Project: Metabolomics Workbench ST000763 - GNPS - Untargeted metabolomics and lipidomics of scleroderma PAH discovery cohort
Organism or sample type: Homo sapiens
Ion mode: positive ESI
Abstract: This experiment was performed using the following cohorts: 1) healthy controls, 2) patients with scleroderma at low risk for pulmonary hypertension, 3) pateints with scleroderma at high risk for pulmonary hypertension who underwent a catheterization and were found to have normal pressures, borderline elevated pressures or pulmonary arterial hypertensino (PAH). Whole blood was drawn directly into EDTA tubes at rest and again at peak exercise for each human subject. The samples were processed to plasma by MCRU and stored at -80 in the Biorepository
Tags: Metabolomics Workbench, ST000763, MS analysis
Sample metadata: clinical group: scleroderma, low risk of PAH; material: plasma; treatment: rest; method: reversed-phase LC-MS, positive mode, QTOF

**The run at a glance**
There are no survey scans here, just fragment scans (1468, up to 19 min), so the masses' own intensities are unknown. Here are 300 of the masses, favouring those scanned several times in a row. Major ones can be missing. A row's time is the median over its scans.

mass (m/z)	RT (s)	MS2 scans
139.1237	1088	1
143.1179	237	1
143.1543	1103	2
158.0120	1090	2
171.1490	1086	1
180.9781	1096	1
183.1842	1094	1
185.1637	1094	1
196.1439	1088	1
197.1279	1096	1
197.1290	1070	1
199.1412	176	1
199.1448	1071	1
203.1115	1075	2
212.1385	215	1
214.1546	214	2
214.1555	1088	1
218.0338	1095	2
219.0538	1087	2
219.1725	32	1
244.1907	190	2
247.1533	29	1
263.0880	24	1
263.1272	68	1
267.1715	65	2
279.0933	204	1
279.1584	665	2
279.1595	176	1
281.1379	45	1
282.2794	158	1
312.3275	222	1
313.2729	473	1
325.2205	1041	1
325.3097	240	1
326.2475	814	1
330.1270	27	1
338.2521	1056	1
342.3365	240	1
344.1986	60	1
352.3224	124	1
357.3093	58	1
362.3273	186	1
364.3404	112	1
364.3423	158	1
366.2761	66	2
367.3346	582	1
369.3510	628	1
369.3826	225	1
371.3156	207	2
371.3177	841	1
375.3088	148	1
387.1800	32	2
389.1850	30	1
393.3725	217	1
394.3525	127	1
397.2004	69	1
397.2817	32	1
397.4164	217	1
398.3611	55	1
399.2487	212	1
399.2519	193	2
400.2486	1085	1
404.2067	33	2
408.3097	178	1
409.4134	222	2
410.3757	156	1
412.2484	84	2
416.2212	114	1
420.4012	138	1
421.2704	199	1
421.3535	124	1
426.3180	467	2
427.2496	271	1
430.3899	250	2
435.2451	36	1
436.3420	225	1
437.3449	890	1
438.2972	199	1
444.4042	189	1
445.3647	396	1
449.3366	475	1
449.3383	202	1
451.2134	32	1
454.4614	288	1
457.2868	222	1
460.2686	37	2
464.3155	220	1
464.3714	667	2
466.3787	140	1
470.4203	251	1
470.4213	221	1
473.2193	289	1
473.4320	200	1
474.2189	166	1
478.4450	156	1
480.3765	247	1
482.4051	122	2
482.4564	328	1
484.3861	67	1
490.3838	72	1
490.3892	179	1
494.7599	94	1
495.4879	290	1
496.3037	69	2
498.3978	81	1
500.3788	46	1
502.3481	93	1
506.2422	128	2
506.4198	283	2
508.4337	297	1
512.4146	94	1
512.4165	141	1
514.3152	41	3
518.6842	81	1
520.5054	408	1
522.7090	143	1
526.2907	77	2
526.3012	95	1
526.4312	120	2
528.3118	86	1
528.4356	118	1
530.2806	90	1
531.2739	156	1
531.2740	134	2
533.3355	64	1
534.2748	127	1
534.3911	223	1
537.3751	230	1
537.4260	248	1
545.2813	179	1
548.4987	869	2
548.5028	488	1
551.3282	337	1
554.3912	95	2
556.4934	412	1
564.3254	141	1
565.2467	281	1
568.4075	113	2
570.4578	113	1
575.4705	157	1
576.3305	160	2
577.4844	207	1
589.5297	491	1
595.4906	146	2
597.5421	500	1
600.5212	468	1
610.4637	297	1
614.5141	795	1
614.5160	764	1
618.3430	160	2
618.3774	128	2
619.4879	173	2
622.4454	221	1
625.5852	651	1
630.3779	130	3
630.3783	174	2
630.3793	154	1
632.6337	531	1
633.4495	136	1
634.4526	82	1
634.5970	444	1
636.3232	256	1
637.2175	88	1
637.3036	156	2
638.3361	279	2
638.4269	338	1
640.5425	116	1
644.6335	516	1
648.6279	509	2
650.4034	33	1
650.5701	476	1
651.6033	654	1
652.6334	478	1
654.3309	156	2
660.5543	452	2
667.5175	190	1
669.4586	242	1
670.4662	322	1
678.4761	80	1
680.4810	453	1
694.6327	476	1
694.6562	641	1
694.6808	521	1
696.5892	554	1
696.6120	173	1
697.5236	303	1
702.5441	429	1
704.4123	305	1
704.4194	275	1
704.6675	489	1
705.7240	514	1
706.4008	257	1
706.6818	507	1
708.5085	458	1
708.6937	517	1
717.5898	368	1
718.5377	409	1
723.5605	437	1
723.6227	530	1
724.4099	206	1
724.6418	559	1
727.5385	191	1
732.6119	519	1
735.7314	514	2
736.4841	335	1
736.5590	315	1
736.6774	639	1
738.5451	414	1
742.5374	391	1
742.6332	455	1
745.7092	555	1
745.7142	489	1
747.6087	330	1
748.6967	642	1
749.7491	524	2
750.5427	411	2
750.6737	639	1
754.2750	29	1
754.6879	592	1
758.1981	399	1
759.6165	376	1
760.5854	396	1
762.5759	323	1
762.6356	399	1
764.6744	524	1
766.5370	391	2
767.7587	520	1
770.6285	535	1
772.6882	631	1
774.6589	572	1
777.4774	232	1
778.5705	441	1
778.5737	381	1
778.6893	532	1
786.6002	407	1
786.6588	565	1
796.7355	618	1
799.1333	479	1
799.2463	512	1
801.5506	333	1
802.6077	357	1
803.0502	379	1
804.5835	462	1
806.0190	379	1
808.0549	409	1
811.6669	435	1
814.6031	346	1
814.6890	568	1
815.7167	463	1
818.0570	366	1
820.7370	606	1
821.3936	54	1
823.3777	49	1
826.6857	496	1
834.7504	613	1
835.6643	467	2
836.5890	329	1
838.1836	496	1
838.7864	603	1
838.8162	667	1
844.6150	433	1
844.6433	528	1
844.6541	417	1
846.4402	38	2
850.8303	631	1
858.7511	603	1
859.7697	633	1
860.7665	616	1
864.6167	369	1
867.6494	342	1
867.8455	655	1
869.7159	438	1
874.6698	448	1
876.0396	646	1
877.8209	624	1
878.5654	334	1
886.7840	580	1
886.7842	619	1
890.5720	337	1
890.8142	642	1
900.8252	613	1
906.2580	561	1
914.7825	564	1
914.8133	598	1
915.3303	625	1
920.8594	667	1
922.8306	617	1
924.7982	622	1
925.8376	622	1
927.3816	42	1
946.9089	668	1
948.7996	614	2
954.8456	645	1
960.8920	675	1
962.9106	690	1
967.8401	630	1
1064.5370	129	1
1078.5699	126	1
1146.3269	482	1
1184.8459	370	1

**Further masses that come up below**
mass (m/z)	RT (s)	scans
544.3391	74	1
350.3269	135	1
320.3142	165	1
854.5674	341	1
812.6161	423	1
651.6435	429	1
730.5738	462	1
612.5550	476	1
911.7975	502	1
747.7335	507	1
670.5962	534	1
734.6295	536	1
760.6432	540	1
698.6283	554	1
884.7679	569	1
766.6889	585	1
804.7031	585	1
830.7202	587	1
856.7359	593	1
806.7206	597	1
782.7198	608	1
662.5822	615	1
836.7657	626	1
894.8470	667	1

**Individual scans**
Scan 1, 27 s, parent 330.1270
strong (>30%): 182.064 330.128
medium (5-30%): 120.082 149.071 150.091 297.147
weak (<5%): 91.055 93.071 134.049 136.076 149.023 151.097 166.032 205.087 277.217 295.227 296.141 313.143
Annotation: C17H19N3O2S, [M+H]+: Ufiprazole or an isomer (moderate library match). COc1ccc2[nH]c(SCc3ncc(C)c(OC)c3C)nc2c1. Class: Organoheterocyclic compounds > Benzimidazoles.

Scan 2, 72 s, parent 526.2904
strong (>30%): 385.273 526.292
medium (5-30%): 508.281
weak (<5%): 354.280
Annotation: lysophosphatidylethanolamine; LPE 22:6; C27H44NO7P; [M+H]+.

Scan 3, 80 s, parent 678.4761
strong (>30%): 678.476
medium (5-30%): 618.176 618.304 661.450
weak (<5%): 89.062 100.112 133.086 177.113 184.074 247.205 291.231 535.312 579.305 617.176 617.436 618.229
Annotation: Precursor loses NH3 to 661.450. Fragments: 661.450 C35H65O11+, 291.231 C19H31O2+. Tentatively CCCCCCCCCc1ccc(OCCOCCOCCOCCOCCOCCOCCOCCOCCOCCO)cc1 or a related isomer (C35H64O11, [M+NH4]+). Estimated probability 0.50.
Possible structures for C35H64O11 [M+NH4]+ (probability):
  CCCCCCCCCc1ccc(OCCOCCOCCOCCOCCOCCOCCOCCOCCOCCO)cc1 (0.42)
  CCCCCCCCCc1ccccc1OCCOCCOCCOCCOCCOCCOCCOCCOCCOCCO (0.10)
  CCCCCCC(C)(C)c1ccc(OCCOCCOCCOCCOCCOCCOCCOCCOCCOCCO)cc1 (0.06)
  CCC(C)CCC(CC)c1ccc(OCCOCCOCCOCCOCCOCCOCCOCCOCCOCCO)cc1 (0.05)
  CC(C)CCCCCCc1ccc(OCCOCCOCCOCCOCCOCCOCCOCCOCCOCCO)cc1 (0.04)
  something else (0.33)

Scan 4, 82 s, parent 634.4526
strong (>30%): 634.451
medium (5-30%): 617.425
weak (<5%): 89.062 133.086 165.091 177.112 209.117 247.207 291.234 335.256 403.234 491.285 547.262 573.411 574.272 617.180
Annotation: Fragments: 617.425 C33H61O10+, 291.234 C19H31O2+, 133.086 C6H13O3+. [M+NH4]+ of C33H60O10; best candidate, uncertain: Nonoxynol-9, CCCCCCCCCc1ccc(OCCOCCOCCOCCOCCOCCOCCOCCOCCO)cc1. Estimated probability 0.64. Class: Phenol ethers.
Possible structures for C33H60O10 [M+NH4]+ (probability):
  Nonoxynol-9, CCCCCCCCCc1ccc(OCCOCCOCCOCCOCCOCCOCCOCCOCCO)cc1 (0.64)
  CCC(C)CCC(CC)c1ccc(OCCOCCOCCOCCOCCOCCOCCOCCOCCO)cc1 (0.07)
  CCC(C)CC(C)(CC)c1ccc(OCCOCCOCCOCCOCCOCCOCCOCCOCCO)cc1 (0.06)
  CCCCCCC(C)(C)c1ccc(OCCOCCOCCOCCOCCOCCOCCOCCOCCO)cc1 (0.04)
  something else (0.19)

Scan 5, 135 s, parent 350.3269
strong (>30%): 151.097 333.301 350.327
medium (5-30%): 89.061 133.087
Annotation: Precursor loses NH3 to 333.301. Fragment formulas: 333.301 C19H41O4+, 151.097 C6H15O4+. Tentatively 2-[2-(2-tridecoxyethoxy)ethoxy]ethanol, CCCCCCCCCCCCCOCCOCCOCCO or a related isomer (C19H40O4, [M+NH4]+). Estimated probability 0.51. Class: Organooxygen compounds.

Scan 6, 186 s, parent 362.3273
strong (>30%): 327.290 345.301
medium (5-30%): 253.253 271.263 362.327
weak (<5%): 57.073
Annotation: Peaks explained: 345.301 C20H41O4+, 327.290 C20H39O3+, 253.253 C17H33O+. Probably MG 17:0, C20H40O4, as [M+NH4]+. Estimated probability 0.83.

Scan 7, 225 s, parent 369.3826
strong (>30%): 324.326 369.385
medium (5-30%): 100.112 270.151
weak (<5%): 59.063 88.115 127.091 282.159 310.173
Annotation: Precursor loses C2H7N to 324.326. [M+H]+ of C23H48N2O; probably Stearamidopropyl dimethylamine, CCCCCCCCCCCCCCCCCC(=O)NCCCN(C)C or a near isomer. Estimated probability 0.77. Class: Fatty Acyls. A better scan would help confirm this.

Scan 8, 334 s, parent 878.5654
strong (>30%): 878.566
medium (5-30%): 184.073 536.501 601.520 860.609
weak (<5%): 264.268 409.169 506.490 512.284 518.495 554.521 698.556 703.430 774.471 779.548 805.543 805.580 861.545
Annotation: Fragments: 861.545 C52H78O8P+, 601.520 C39H69O4+, 536.501 C34H66NO3+, 518.495 C34H64NO2+, 264.268 C18H34N+, 184.073 C5H15NO4P+. [M+H]+ of PC 44:12, C52H80NO8P (rule-based lipid annotation).

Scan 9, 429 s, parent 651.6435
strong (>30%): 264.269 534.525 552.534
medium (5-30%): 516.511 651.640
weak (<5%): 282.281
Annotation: Assigned ions: 552.534 C35H70NO3+, 534.525 C35H68NO2+. Lipid Cer 41:2;O2 (C41H79NO3, [M+NH4]+); chains and positions are not fixed. Estimated probability 0.91.

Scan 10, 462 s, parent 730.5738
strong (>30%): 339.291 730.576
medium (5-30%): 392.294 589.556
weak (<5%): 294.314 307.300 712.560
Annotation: Precursor loses C2H8NO4P to 589.556. Peaks explained: 589.556 C39H73O3+, 339.291 C21H39O3+, 307.300 C21H39O+. Tentatively the lipid PE O-36:2 (C41H80NO7P, [M+H]+). Estimated probability 0.55.

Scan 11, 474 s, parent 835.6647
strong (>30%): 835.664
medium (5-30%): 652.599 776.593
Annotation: Lipid SM 42:2;O2 (C47H93N2O6P, [M+Na]+); chains and positions are not fixed. Estimated probability 0.95.

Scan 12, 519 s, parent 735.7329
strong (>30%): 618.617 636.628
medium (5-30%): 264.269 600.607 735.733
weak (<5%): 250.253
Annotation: Tentatively the lipid Cer 47:2;O2 (C47H91NO3, [M+NH4]+). Estimated probability 0.69.

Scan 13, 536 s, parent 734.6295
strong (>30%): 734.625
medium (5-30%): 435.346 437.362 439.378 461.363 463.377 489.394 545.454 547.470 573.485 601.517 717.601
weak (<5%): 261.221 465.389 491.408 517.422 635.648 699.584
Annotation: Fragments: 437.362 C27H49O4+, 435.346 C27H47O4+. triacylglycerol; TG 42:3; C45H80O6; [M+NH4]+.

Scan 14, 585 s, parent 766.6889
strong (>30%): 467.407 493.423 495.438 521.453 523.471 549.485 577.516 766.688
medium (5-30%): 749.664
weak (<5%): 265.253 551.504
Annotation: Assigned product ions: 749.664 C47H89O6+, 551.504 C35H67O4+, 523.471 C33H63O4+, 265.253 C18H33O+. [M+NH4]+ of TG 44:1, C47H88O6 (rule-based lipid annotation).

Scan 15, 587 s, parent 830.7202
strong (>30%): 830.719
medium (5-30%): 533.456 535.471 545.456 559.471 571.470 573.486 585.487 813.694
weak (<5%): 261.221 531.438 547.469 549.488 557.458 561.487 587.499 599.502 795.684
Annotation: Peaks explained: 813.694 C52H93O6+, 571.470 C37H63O4+, 559.471 C36H63O4+, 535.471 C34H63O4+. Level 3: TG 49:4 | C52H92O6 | [M+NH4]+. Only the total of carbons and double bonds is known.

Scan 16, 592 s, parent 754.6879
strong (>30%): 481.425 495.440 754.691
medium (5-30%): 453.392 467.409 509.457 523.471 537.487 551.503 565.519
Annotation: Peaks explained: 565.519 C36H69O4+, 551.503 C35H67O4+, 537.487 C34H65O4+, 509.457 C32H61O4+, 495.440 C31H59O4+, 481.425 C30H57O4+. Level 3: TG 43:0 | C46H88O6 | [M+NH4]+.

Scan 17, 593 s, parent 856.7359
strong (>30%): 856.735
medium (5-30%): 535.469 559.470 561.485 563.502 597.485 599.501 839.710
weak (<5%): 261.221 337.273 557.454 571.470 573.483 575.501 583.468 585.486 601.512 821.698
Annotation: Fragments: 839.710 C54H95O6+, 561.485 C36H65O4+. triacylglycerol; TG 51:5; C54H94O6; [M+NH4]+. Sum composition; the individual chains are not resolved.

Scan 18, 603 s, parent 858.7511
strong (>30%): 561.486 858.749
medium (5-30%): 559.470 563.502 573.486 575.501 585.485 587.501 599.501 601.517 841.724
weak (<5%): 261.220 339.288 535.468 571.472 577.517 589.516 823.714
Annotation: Fragments: 599.501 C39H67O4+, 563.502 C36H67O4+, 561.486 C36H65O4+, 559.470 C36H63O4+. [M+NH4]+ of TG 51:4, C54H96O6 (rule-based lipid annotation). Only the total of carbons and double bonds is known.

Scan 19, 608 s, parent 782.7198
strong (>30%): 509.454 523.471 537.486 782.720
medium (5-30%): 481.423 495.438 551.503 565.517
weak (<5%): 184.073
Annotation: Assigned product ions: 551.503 C35H67O4+, 537.486 C34H65O4+, 523.471 C33H63O4+, 509.454 C32H61O4+. Lipid: TG 45:0 (C48H92O6, [M+NH4]+). Only the total of carbons and double bonds is known.

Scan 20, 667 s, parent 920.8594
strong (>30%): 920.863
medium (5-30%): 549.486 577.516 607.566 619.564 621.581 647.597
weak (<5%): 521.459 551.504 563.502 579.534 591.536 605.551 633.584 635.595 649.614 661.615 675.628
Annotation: triacylglycerol; TG 55:1; C58H110O6; [M+NH4]+. Only the total of carbons and double bonds is known.

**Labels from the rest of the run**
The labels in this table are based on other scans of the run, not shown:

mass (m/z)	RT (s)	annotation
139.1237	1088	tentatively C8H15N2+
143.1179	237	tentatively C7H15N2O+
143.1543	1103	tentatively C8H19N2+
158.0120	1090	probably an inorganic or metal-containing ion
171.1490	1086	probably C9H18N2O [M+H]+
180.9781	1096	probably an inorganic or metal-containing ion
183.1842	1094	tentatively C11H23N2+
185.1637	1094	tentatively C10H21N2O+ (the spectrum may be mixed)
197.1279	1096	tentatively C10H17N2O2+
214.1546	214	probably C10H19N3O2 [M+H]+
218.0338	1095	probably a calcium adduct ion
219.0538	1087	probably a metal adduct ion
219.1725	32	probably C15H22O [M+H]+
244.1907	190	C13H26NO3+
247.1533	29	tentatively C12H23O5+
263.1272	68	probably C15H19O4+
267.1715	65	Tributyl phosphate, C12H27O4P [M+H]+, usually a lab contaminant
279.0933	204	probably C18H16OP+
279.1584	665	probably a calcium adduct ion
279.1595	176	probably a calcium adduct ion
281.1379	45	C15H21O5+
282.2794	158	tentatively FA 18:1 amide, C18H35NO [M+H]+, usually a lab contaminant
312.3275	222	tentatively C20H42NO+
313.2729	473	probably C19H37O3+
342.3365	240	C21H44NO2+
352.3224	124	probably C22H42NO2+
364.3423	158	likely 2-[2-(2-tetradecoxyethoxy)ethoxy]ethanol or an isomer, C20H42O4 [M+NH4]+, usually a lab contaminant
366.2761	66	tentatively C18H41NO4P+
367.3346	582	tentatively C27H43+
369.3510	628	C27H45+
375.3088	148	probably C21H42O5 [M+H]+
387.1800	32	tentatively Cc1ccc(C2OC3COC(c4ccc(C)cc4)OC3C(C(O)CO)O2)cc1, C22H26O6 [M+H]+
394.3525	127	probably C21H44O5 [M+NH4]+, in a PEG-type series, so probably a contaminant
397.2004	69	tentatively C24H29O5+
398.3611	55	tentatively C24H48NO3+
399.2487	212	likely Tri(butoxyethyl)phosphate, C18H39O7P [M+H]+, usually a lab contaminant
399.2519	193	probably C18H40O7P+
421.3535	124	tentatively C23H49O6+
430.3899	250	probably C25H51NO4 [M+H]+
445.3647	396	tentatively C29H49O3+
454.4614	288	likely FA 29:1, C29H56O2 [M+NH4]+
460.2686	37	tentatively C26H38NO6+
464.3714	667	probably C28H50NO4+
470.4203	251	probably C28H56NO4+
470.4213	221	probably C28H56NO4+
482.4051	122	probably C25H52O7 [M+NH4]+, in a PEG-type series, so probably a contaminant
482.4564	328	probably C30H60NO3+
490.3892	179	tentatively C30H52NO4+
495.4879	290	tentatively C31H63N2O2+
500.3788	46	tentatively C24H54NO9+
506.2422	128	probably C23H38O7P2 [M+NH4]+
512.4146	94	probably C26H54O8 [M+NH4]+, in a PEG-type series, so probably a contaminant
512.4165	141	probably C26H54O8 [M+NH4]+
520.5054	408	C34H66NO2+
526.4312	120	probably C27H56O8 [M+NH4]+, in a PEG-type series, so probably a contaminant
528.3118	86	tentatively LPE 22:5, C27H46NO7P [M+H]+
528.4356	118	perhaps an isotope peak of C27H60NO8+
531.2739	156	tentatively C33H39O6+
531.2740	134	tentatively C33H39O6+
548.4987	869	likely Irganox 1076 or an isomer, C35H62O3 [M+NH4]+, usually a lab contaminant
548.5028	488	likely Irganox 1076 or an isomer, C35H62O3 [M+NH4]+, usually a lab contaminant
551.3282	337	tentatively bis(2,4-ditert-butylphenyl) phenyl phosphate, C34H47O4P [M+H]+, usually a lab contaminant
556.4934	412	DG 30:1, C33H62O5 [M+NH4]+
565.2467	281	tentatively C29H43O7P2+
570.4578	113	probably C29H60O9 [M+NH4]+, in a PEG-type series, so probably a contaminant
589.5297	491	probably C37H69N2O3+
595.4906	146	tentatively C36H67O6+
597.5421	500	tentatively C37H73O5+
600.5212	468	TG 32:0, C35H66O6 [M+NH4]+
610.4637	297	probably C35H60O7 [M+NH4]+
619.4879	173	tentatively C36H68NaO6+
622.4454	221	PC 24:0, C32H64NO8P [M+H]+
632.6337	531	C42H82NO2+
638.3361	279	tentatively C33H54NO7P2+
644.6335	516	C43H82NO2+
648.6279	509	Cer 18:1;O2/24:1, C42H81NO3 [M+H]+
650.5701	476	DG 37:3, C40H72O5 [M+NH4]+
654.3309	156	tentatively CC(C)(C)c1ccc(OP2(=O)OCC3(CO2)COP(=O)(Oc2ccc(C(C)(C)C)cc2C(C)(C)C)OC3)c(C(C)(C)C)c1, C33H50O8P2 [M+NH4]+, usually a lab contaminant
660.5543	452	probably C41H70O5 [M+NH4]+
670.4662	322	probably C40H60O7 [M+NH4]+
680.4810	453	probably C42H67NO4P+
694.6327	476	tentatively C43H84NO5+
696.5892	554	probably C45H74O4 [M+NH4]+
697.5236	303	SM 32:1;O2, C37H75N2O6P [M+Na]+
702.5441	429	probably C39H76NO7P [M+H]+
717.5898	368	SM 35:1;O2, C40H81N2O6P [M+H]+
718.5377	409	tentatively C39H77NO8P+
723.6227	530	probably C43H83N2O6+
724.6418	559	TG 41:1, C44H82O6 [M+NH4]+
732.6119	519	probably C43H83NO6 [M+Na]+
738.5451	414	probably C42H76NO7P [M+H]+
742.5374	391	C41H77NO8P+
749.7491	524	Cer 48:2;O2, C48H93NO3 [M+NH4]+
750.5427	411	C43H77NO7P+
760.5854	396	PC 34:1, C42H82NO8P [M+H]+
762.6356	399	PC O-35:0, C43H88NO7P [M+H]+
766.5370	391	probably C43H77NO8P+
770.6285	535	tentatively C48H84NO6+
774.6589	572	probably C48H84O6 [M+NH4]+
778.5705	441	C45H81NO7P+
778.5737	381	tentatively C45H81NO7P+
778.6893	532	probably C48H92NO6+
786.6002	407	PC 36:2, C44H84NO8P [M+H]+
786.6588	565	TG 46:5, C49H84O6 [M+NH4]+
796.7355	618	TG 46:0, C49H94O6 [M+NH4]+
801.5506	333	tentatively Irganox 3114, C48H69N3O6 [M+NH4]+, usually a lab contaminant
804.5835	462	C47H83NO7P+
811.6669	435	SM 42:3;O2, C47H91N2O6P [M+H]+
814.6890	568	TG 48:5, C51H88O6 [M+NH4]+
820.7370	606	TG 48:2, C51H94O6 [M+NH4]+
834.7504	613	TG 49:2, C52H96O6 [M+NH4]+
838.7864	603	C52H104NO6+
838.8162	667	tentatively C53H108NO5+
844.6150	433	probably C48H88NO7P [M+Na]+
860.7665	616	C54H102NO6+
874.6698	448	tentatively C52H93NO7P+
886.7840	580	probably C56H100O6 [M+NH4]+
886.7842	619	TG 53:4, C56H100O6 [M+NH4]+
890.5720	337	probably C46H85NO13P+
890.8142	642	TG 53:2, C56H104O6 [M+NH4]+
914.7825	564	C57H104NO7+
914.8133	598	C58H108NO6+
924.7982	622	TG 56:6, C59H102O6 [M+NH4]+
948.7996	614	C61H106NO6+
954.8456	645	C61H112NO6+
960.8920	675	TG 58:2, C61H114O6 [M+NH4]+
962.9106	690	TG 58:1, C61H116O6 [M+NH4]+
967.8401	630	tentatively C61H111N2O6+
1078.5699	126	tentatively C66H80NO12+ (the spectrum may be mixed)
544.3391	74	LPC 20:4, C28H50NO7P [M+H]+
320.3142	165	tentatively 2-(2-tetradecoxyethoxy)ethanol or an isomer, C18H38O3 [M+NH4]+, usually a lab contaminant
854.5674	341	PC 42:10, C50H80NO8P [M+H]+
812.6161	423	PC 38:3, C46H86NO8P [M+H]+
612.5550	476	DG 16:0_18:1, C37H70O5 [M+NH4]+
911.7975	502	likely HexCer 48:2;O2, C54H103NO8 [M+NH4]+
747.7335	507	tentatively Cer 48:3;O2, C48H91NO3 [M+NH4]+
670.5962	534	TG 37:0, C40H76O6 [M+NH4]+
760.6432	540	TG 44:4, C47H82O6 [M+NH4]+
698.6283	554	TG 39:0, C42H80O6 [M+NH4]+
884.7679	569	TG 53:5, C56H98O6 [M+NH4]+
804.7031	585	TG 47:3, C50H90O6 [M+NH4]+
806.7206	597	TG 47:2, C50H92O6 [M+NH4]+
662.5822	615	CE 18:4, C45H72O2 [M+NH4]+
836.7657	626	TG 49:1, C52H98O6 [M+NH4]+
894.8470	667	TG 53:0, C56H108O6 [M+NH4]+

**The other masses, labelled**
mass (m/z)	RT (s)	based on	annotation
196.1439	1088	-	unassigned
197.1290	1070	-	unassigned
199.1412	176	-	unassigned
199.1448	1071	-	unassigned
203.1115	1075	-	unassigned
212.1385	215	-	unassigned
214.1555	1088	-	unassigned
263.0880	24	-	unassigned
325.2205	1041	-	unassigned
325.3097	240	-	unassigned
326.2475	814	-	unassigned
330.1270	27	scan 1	tentatively Ufiprazole or an isomer, C17H19N3O2S [M+H]+
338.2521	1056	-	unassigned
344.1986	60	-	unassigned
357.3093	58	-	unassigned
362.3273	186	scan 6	likely MG 17:0, C20H40O4 [M+NH4]+
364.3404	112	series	probably a PEG-type polymer or detergent, in a series 44.026 Da apart in neutral mass
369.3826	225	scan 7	likely Stearamidopropyl dimethylamine or an isomer, C23H48N2O [M+H]+, usually a lab contaminant
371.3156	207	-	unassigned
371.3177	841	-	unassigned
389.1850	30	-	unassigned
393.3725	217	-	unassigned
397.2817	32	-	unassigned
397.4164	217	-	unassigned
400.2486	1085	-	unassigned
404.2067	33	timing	probably [M+NH4]+ of the molecule that gives 387.1800 (C22H26O6)
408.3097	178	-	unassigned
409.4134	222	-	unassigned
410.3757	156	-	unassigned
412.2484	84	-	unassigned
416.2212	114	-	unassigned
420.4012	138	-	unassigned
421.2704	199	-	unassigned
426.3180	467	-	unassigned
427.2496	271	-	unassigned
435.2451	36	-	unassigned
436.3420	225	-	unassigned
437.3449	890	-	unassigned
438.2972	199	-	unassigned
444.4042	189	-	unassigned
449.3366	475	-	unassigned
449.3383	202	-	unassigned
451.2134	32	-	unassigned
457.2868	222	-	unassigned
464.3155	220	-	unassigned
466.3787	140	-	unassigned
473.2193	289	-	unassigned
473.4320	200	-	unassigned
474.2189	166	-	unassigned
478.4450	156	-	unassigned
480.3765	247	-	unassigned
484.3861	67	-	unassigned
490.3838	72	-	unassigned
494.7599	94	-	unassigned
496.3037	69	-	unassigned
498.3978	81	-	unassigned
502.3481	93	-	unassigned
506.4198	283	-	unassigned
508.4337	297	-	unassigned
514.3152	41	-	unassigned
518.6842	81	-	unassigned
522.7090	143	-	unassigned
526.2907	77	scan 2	LPE 22:6, C27H44NO7P [M+H]+
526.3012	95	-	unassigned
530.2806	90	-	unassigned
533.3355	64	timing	probably [2M+H]+ of the molecule that gives 267.1715 (Tributyl phosphate), usually a lab contaminant
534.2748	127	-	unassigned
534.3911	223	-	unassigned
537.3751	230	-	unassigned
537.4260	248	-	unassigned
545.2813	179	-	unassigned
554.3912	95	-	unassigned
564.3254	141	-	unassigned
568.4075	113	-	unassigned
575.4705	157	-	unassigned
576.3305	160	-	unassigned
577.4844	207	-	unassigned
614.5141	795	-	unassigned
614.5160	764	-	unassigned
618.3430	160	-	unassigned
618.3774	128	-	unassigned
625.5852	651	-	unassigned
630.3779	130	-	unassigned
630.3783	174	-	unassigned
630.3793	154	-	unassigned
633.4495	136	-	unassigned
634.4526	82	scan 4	tentatively Nonoxynol-9, C33H60O10 [M+NH4]+, usually a lab contaminant
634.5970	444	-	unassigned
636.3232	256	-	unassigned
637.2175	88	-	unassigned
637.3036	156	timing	probably [M+H]+ of the molecule that gives 654.3309 (C33H50O8P2), usually a lab contaminant
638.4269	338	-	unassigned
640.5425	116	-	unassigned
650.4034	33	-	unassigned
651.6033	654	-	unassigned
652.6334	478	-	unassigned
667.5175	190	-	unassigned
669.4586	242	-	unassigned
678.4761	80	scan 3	tentatively CCCCCCCCCc1ccc(OCCOCCOCCOCCOCCOCCOCCOCCOCCOCCO)cc1 or an isomer, C35H64O11 [M+NH4]+, usually a lab contaminant
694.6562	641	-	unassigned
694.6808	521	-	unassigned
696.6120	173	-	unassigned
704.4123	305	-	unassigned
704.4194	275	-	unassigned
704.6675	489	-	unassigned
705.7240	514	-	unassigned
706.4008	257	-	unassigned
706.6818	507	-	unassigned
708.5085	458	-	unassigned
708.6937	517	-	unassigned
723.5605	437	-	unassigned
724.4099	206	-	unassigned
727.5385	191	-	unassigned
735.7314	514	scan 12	tentatively Cer 47:2;O2, C47H91NO3 [M+NH4]+
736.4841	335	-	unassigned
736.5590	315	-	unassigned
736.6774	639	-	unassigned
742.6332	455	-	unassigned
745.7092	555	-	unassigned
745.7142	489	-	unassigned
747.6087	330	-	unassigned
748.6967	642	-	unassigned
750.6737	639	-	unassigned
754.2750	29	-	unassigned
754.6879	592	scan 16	TG 43:0, C46H88O6 [M+NH4]+
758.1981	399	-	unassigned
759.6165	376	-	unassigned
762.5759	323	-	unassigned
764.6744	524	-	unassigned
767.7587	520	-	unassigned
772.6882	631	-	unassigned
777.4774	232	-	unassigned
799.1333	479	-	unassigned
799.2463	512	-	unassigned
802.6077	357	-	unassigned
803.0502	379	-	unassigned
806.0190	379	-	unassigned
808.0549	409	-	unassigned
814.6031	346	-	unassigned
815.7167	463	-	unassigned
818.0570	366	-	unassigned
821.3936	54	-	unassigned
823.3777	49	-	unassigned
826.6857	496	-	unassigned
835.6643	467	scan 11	SM 42:2;O2, C47H93N2O6P [M+Na]+
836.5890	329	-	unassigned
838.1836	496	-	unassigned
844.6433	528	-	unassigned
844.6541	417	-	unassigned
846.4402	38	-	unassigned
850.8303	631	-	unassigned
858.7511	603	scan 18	TG 51:4, C54H96O6 [M+NH4]+
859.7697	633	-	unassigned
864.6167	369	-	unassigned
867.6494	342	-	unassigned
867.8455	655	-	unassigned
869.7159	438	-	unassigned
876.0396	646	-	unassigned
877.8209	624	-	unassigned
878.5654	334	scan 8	PC 44:12, C52H80NO8P [M+H]+
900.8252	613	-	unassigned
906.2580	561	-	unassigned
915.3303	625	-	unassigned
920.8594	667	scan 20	TG 55:1, C58H110O6 [M+NH4]+
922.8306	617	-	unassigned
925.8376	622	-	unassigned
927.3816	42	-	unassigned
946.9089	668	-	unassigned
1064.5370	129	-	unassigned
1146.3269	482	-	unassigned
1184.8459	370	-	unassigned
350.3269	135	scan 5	tentatively 2-[2-(2-tridecoxyethoxy)ethoxy]ethanol or an isomer, C19H40O4 [M+NH4]+, usually a lab contaminant
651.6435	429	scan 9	Cer 41:2;O2, C41H79NO3 [M+NH4]+
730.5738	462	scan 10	tentatively PE O-36:2, C41H80NO7P [M+H]+
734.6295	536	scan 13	TG 42:3, C45H80O6 [M+NH4]+
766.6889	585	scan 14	TG 44:1, C47H88O6 [M+NH4]+
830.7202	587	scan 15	TG 49:4, C52H92O6 [M+NH4]+
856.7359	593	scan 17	TG 51:5, C54H94O6 [M+NH4]+
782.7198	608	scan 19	TG 45:0, C48H92O6 [M+NH4]+

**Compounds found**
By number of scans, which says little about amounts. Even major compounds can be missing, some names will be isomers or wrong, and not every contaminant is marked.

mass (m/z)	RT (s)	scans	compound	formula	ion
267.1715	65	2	Tributyl phosphate, usually a lab contaminant	C12H27O4P	[M+H]+
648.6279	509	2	Cer 18:1;O2/24:1	C42H81NO3	[M+H]+
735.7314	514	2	tentatively Cer 47:2;O2	C47H91NO3	[M+NH4]+
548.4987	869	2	likely Irganox 1076 or an isomer, usually a lab contaminant	C35H62O3	[M+NH4]+
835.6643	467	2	SM 42:2;O2	C47H93N2O6P	[M+Na]+
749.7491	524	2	Cer 48:2;O2	C48H93NO3	[M+NH4]+
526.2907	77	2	LPE 22:6	C27H44NO7P	[M+H]+
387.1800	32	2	tentatively Cc1ccc(C2OC3COC(c4ccc(C)cc4)OC3C(C(O)CO)O2)cc1	C22H26O6	[M+H]+
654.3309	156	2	tentatively CC(C)(C)c1ccc(OP2(=O)OCC3(CO2)COP(=O)(Oc2ccc(C(C)(C)C)cc2C(C)(C)C)OC3)c(C(C)(C)C)c1, usually a lab contaminant	C33H50O8P2	[M+NH4]+
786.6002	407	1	PC 36:2	C44H84NO8P	[M+H]+
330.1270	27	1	tentatively Ufiprazole or an isomer	C17H19N3O2S	[M+H]+
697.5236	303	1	SM 32:1;O2	C37H75N2O6P	[M+Na]+
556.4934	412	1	DG 30:1	C33H62O5	[M+NH4]+
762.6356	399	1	PC O-35:0	C43H88NO7P	[M+H]+
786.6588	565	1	TG 46:5	C49H84O6	[M+NH4]+
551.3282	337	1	tentatively bis(2,4-ditert-butylphenyl) phenyl phosphate, usually a lab contaminant	C34H47O4P	[M+H]+
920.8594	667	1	TG 55:1	C58H110O6	[M+NH4]+
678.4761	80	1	tentatively CCCCCCCCCc1ccc(OCCOCCOCCOCCOCCOCCOCCOCCOCCOCCO)cc1 or an isomer, usually a lab contaminant	C35H64O11	[M+NH4]+
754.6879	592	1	TG 43:0	C46H88O6	[M+NH4]+
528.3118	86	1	tentatively LPE 22:5	C27H46NO7P	[M+H]+
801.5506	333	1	tentatively Irganox 3114, usually a lab contaminant	C48H69N3O6	[M+NH4]+
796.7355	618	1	TG 46:0	C49H94O6	[M+NH4]+
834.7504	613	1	TG 49:2	C52H96O6	[M+NH4]+
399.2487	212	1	likely Tri(butoxyethyl)phosphate, usually a lab contaminant	C18H39O7P	[M+H]+
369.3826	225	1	likely Stearamidopropyl dimethylamine or an isomer, usually a lab contaminant	C23H48N2O	[M+H]+
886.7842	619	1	TG 53:4	C56H100O6	[M+NH4]+
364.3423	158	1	likely 2-[2-(2-tetradecoxyethoxy)ethoxy]ethanol or an isomer, usually a lab contaminant	C20H42O4	[M+NH4]+
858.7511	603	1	TG 51:4	C54H96O6	[M+NH4]+
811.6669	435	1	SM 42:3;O2	C47H91N2O6P	[M+H]+
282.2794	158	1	tentatively FA 18:1 amide, usually a lab contaminant	C18H35NO	[M+H]+
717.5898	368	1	SM 35:1;O2	C40H81N2O6P	[M+H]+
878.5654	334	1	PC 44:12	C52H80NO8P	[M+H]+
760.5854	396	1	PC 34:1	C42H82NO8P	[M+H]+
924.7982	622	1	TG 56:6	C59H102O6	[M+NH4]+
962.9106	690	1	TG 58:1	C61H116O6	[M+NH4]+
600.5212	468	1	TG 32:0	C35H66O6	[M+NH4]+
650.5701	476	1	DG 37:3	C40H72O5	[M+NH4]+
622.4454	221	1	PC 24:0	C32H64NO8P	[M+H]+
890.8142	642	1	TG 53:2	C56H104O6	[M+NH4]+
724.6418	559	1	TG 41:1	C44H82O6	[M+NH4]+
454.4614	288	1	likely FA 29:1	C29H56O2	[M+NH4]+
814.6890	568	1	TG 48:5	C51H88O6	[M+NH4]+
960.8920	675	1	TG 58:2	C61H114O6	[M+NH4]+
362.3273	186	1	likely MG 17:0	C20H40O4	[M+NH4]+
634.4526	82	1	tentatively Nonoxynol-9, usually a lab contaminant	C33H60O10	[M+NH4]+
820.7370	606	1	TG 48:2	C51H94O6	[M+NH4]+
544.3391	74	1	LPC 20:4	C28H50NO7P	[M+H]+
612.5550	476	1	DG 16:0_18:1	C37H70O5	[M+NH4]+
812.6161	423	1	PC 38:3	C46H86NO8P	[M+H]+
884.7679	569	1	TG 53:5	C56H98O6	[M+NH4]+
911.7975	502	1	likely HexCer 48:2;O2	C54H103NO8	[M+NH4]+
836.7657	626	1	TG 49:1	C52H98O6	[M+NH4]+
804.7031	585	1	TG 47:3	C50H90O6	[M+NH4]+
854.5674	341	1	PC 42:10	C50H80NO8P	[M+H]+
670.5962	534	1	TG 37:0	C40H76O6	[M+NH4]+
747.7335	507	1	tentatively Cer 48:3;O2	C48H91NO3	[M+NH4]+
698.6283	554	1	TG 39:0	C42H80O6	[M+NH4]+
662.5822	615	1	CE 18:4	C45H72O2	[M+NH4]+
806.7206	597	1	TG 47:2	C50H92O6	[M+NH4]+
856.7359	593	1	TG 51:5	C54H94O6	[M+NH4]+
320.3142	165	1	tentatively 2-(2-tetradecoxyethoxy)ethanol or an isomer, usually a lab contaminant	C18H38O3	[M+NH4]+
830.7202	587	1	TG 49:4	C52H92O6	[M+NH4]+
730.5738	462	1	tentatively PE O-36:2	C41H80NO7P	[M+H]+
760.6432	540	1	TG 44:4	C47H82O6	[M+NH4]+
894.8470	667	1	TG 53:0	C56H108O6	[M+NH4]+
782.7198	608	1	TG 45:0	C48H92O6	[M+NH4]+
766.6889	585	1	TG 44:1	C47H88O6	[M+NH4]+
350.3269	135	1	tentatively 2-[2-(2-tridecoxyethoxy)ethoxy]ethanol or an isomer, usually a lab contaminant	C19H40O4	[M+NH4]+
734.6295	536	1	TG 42:3	C45H80O6	[M+NH4]+
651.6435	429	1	Cer 41:2;O2	C41H79NO3	[M+NH4]+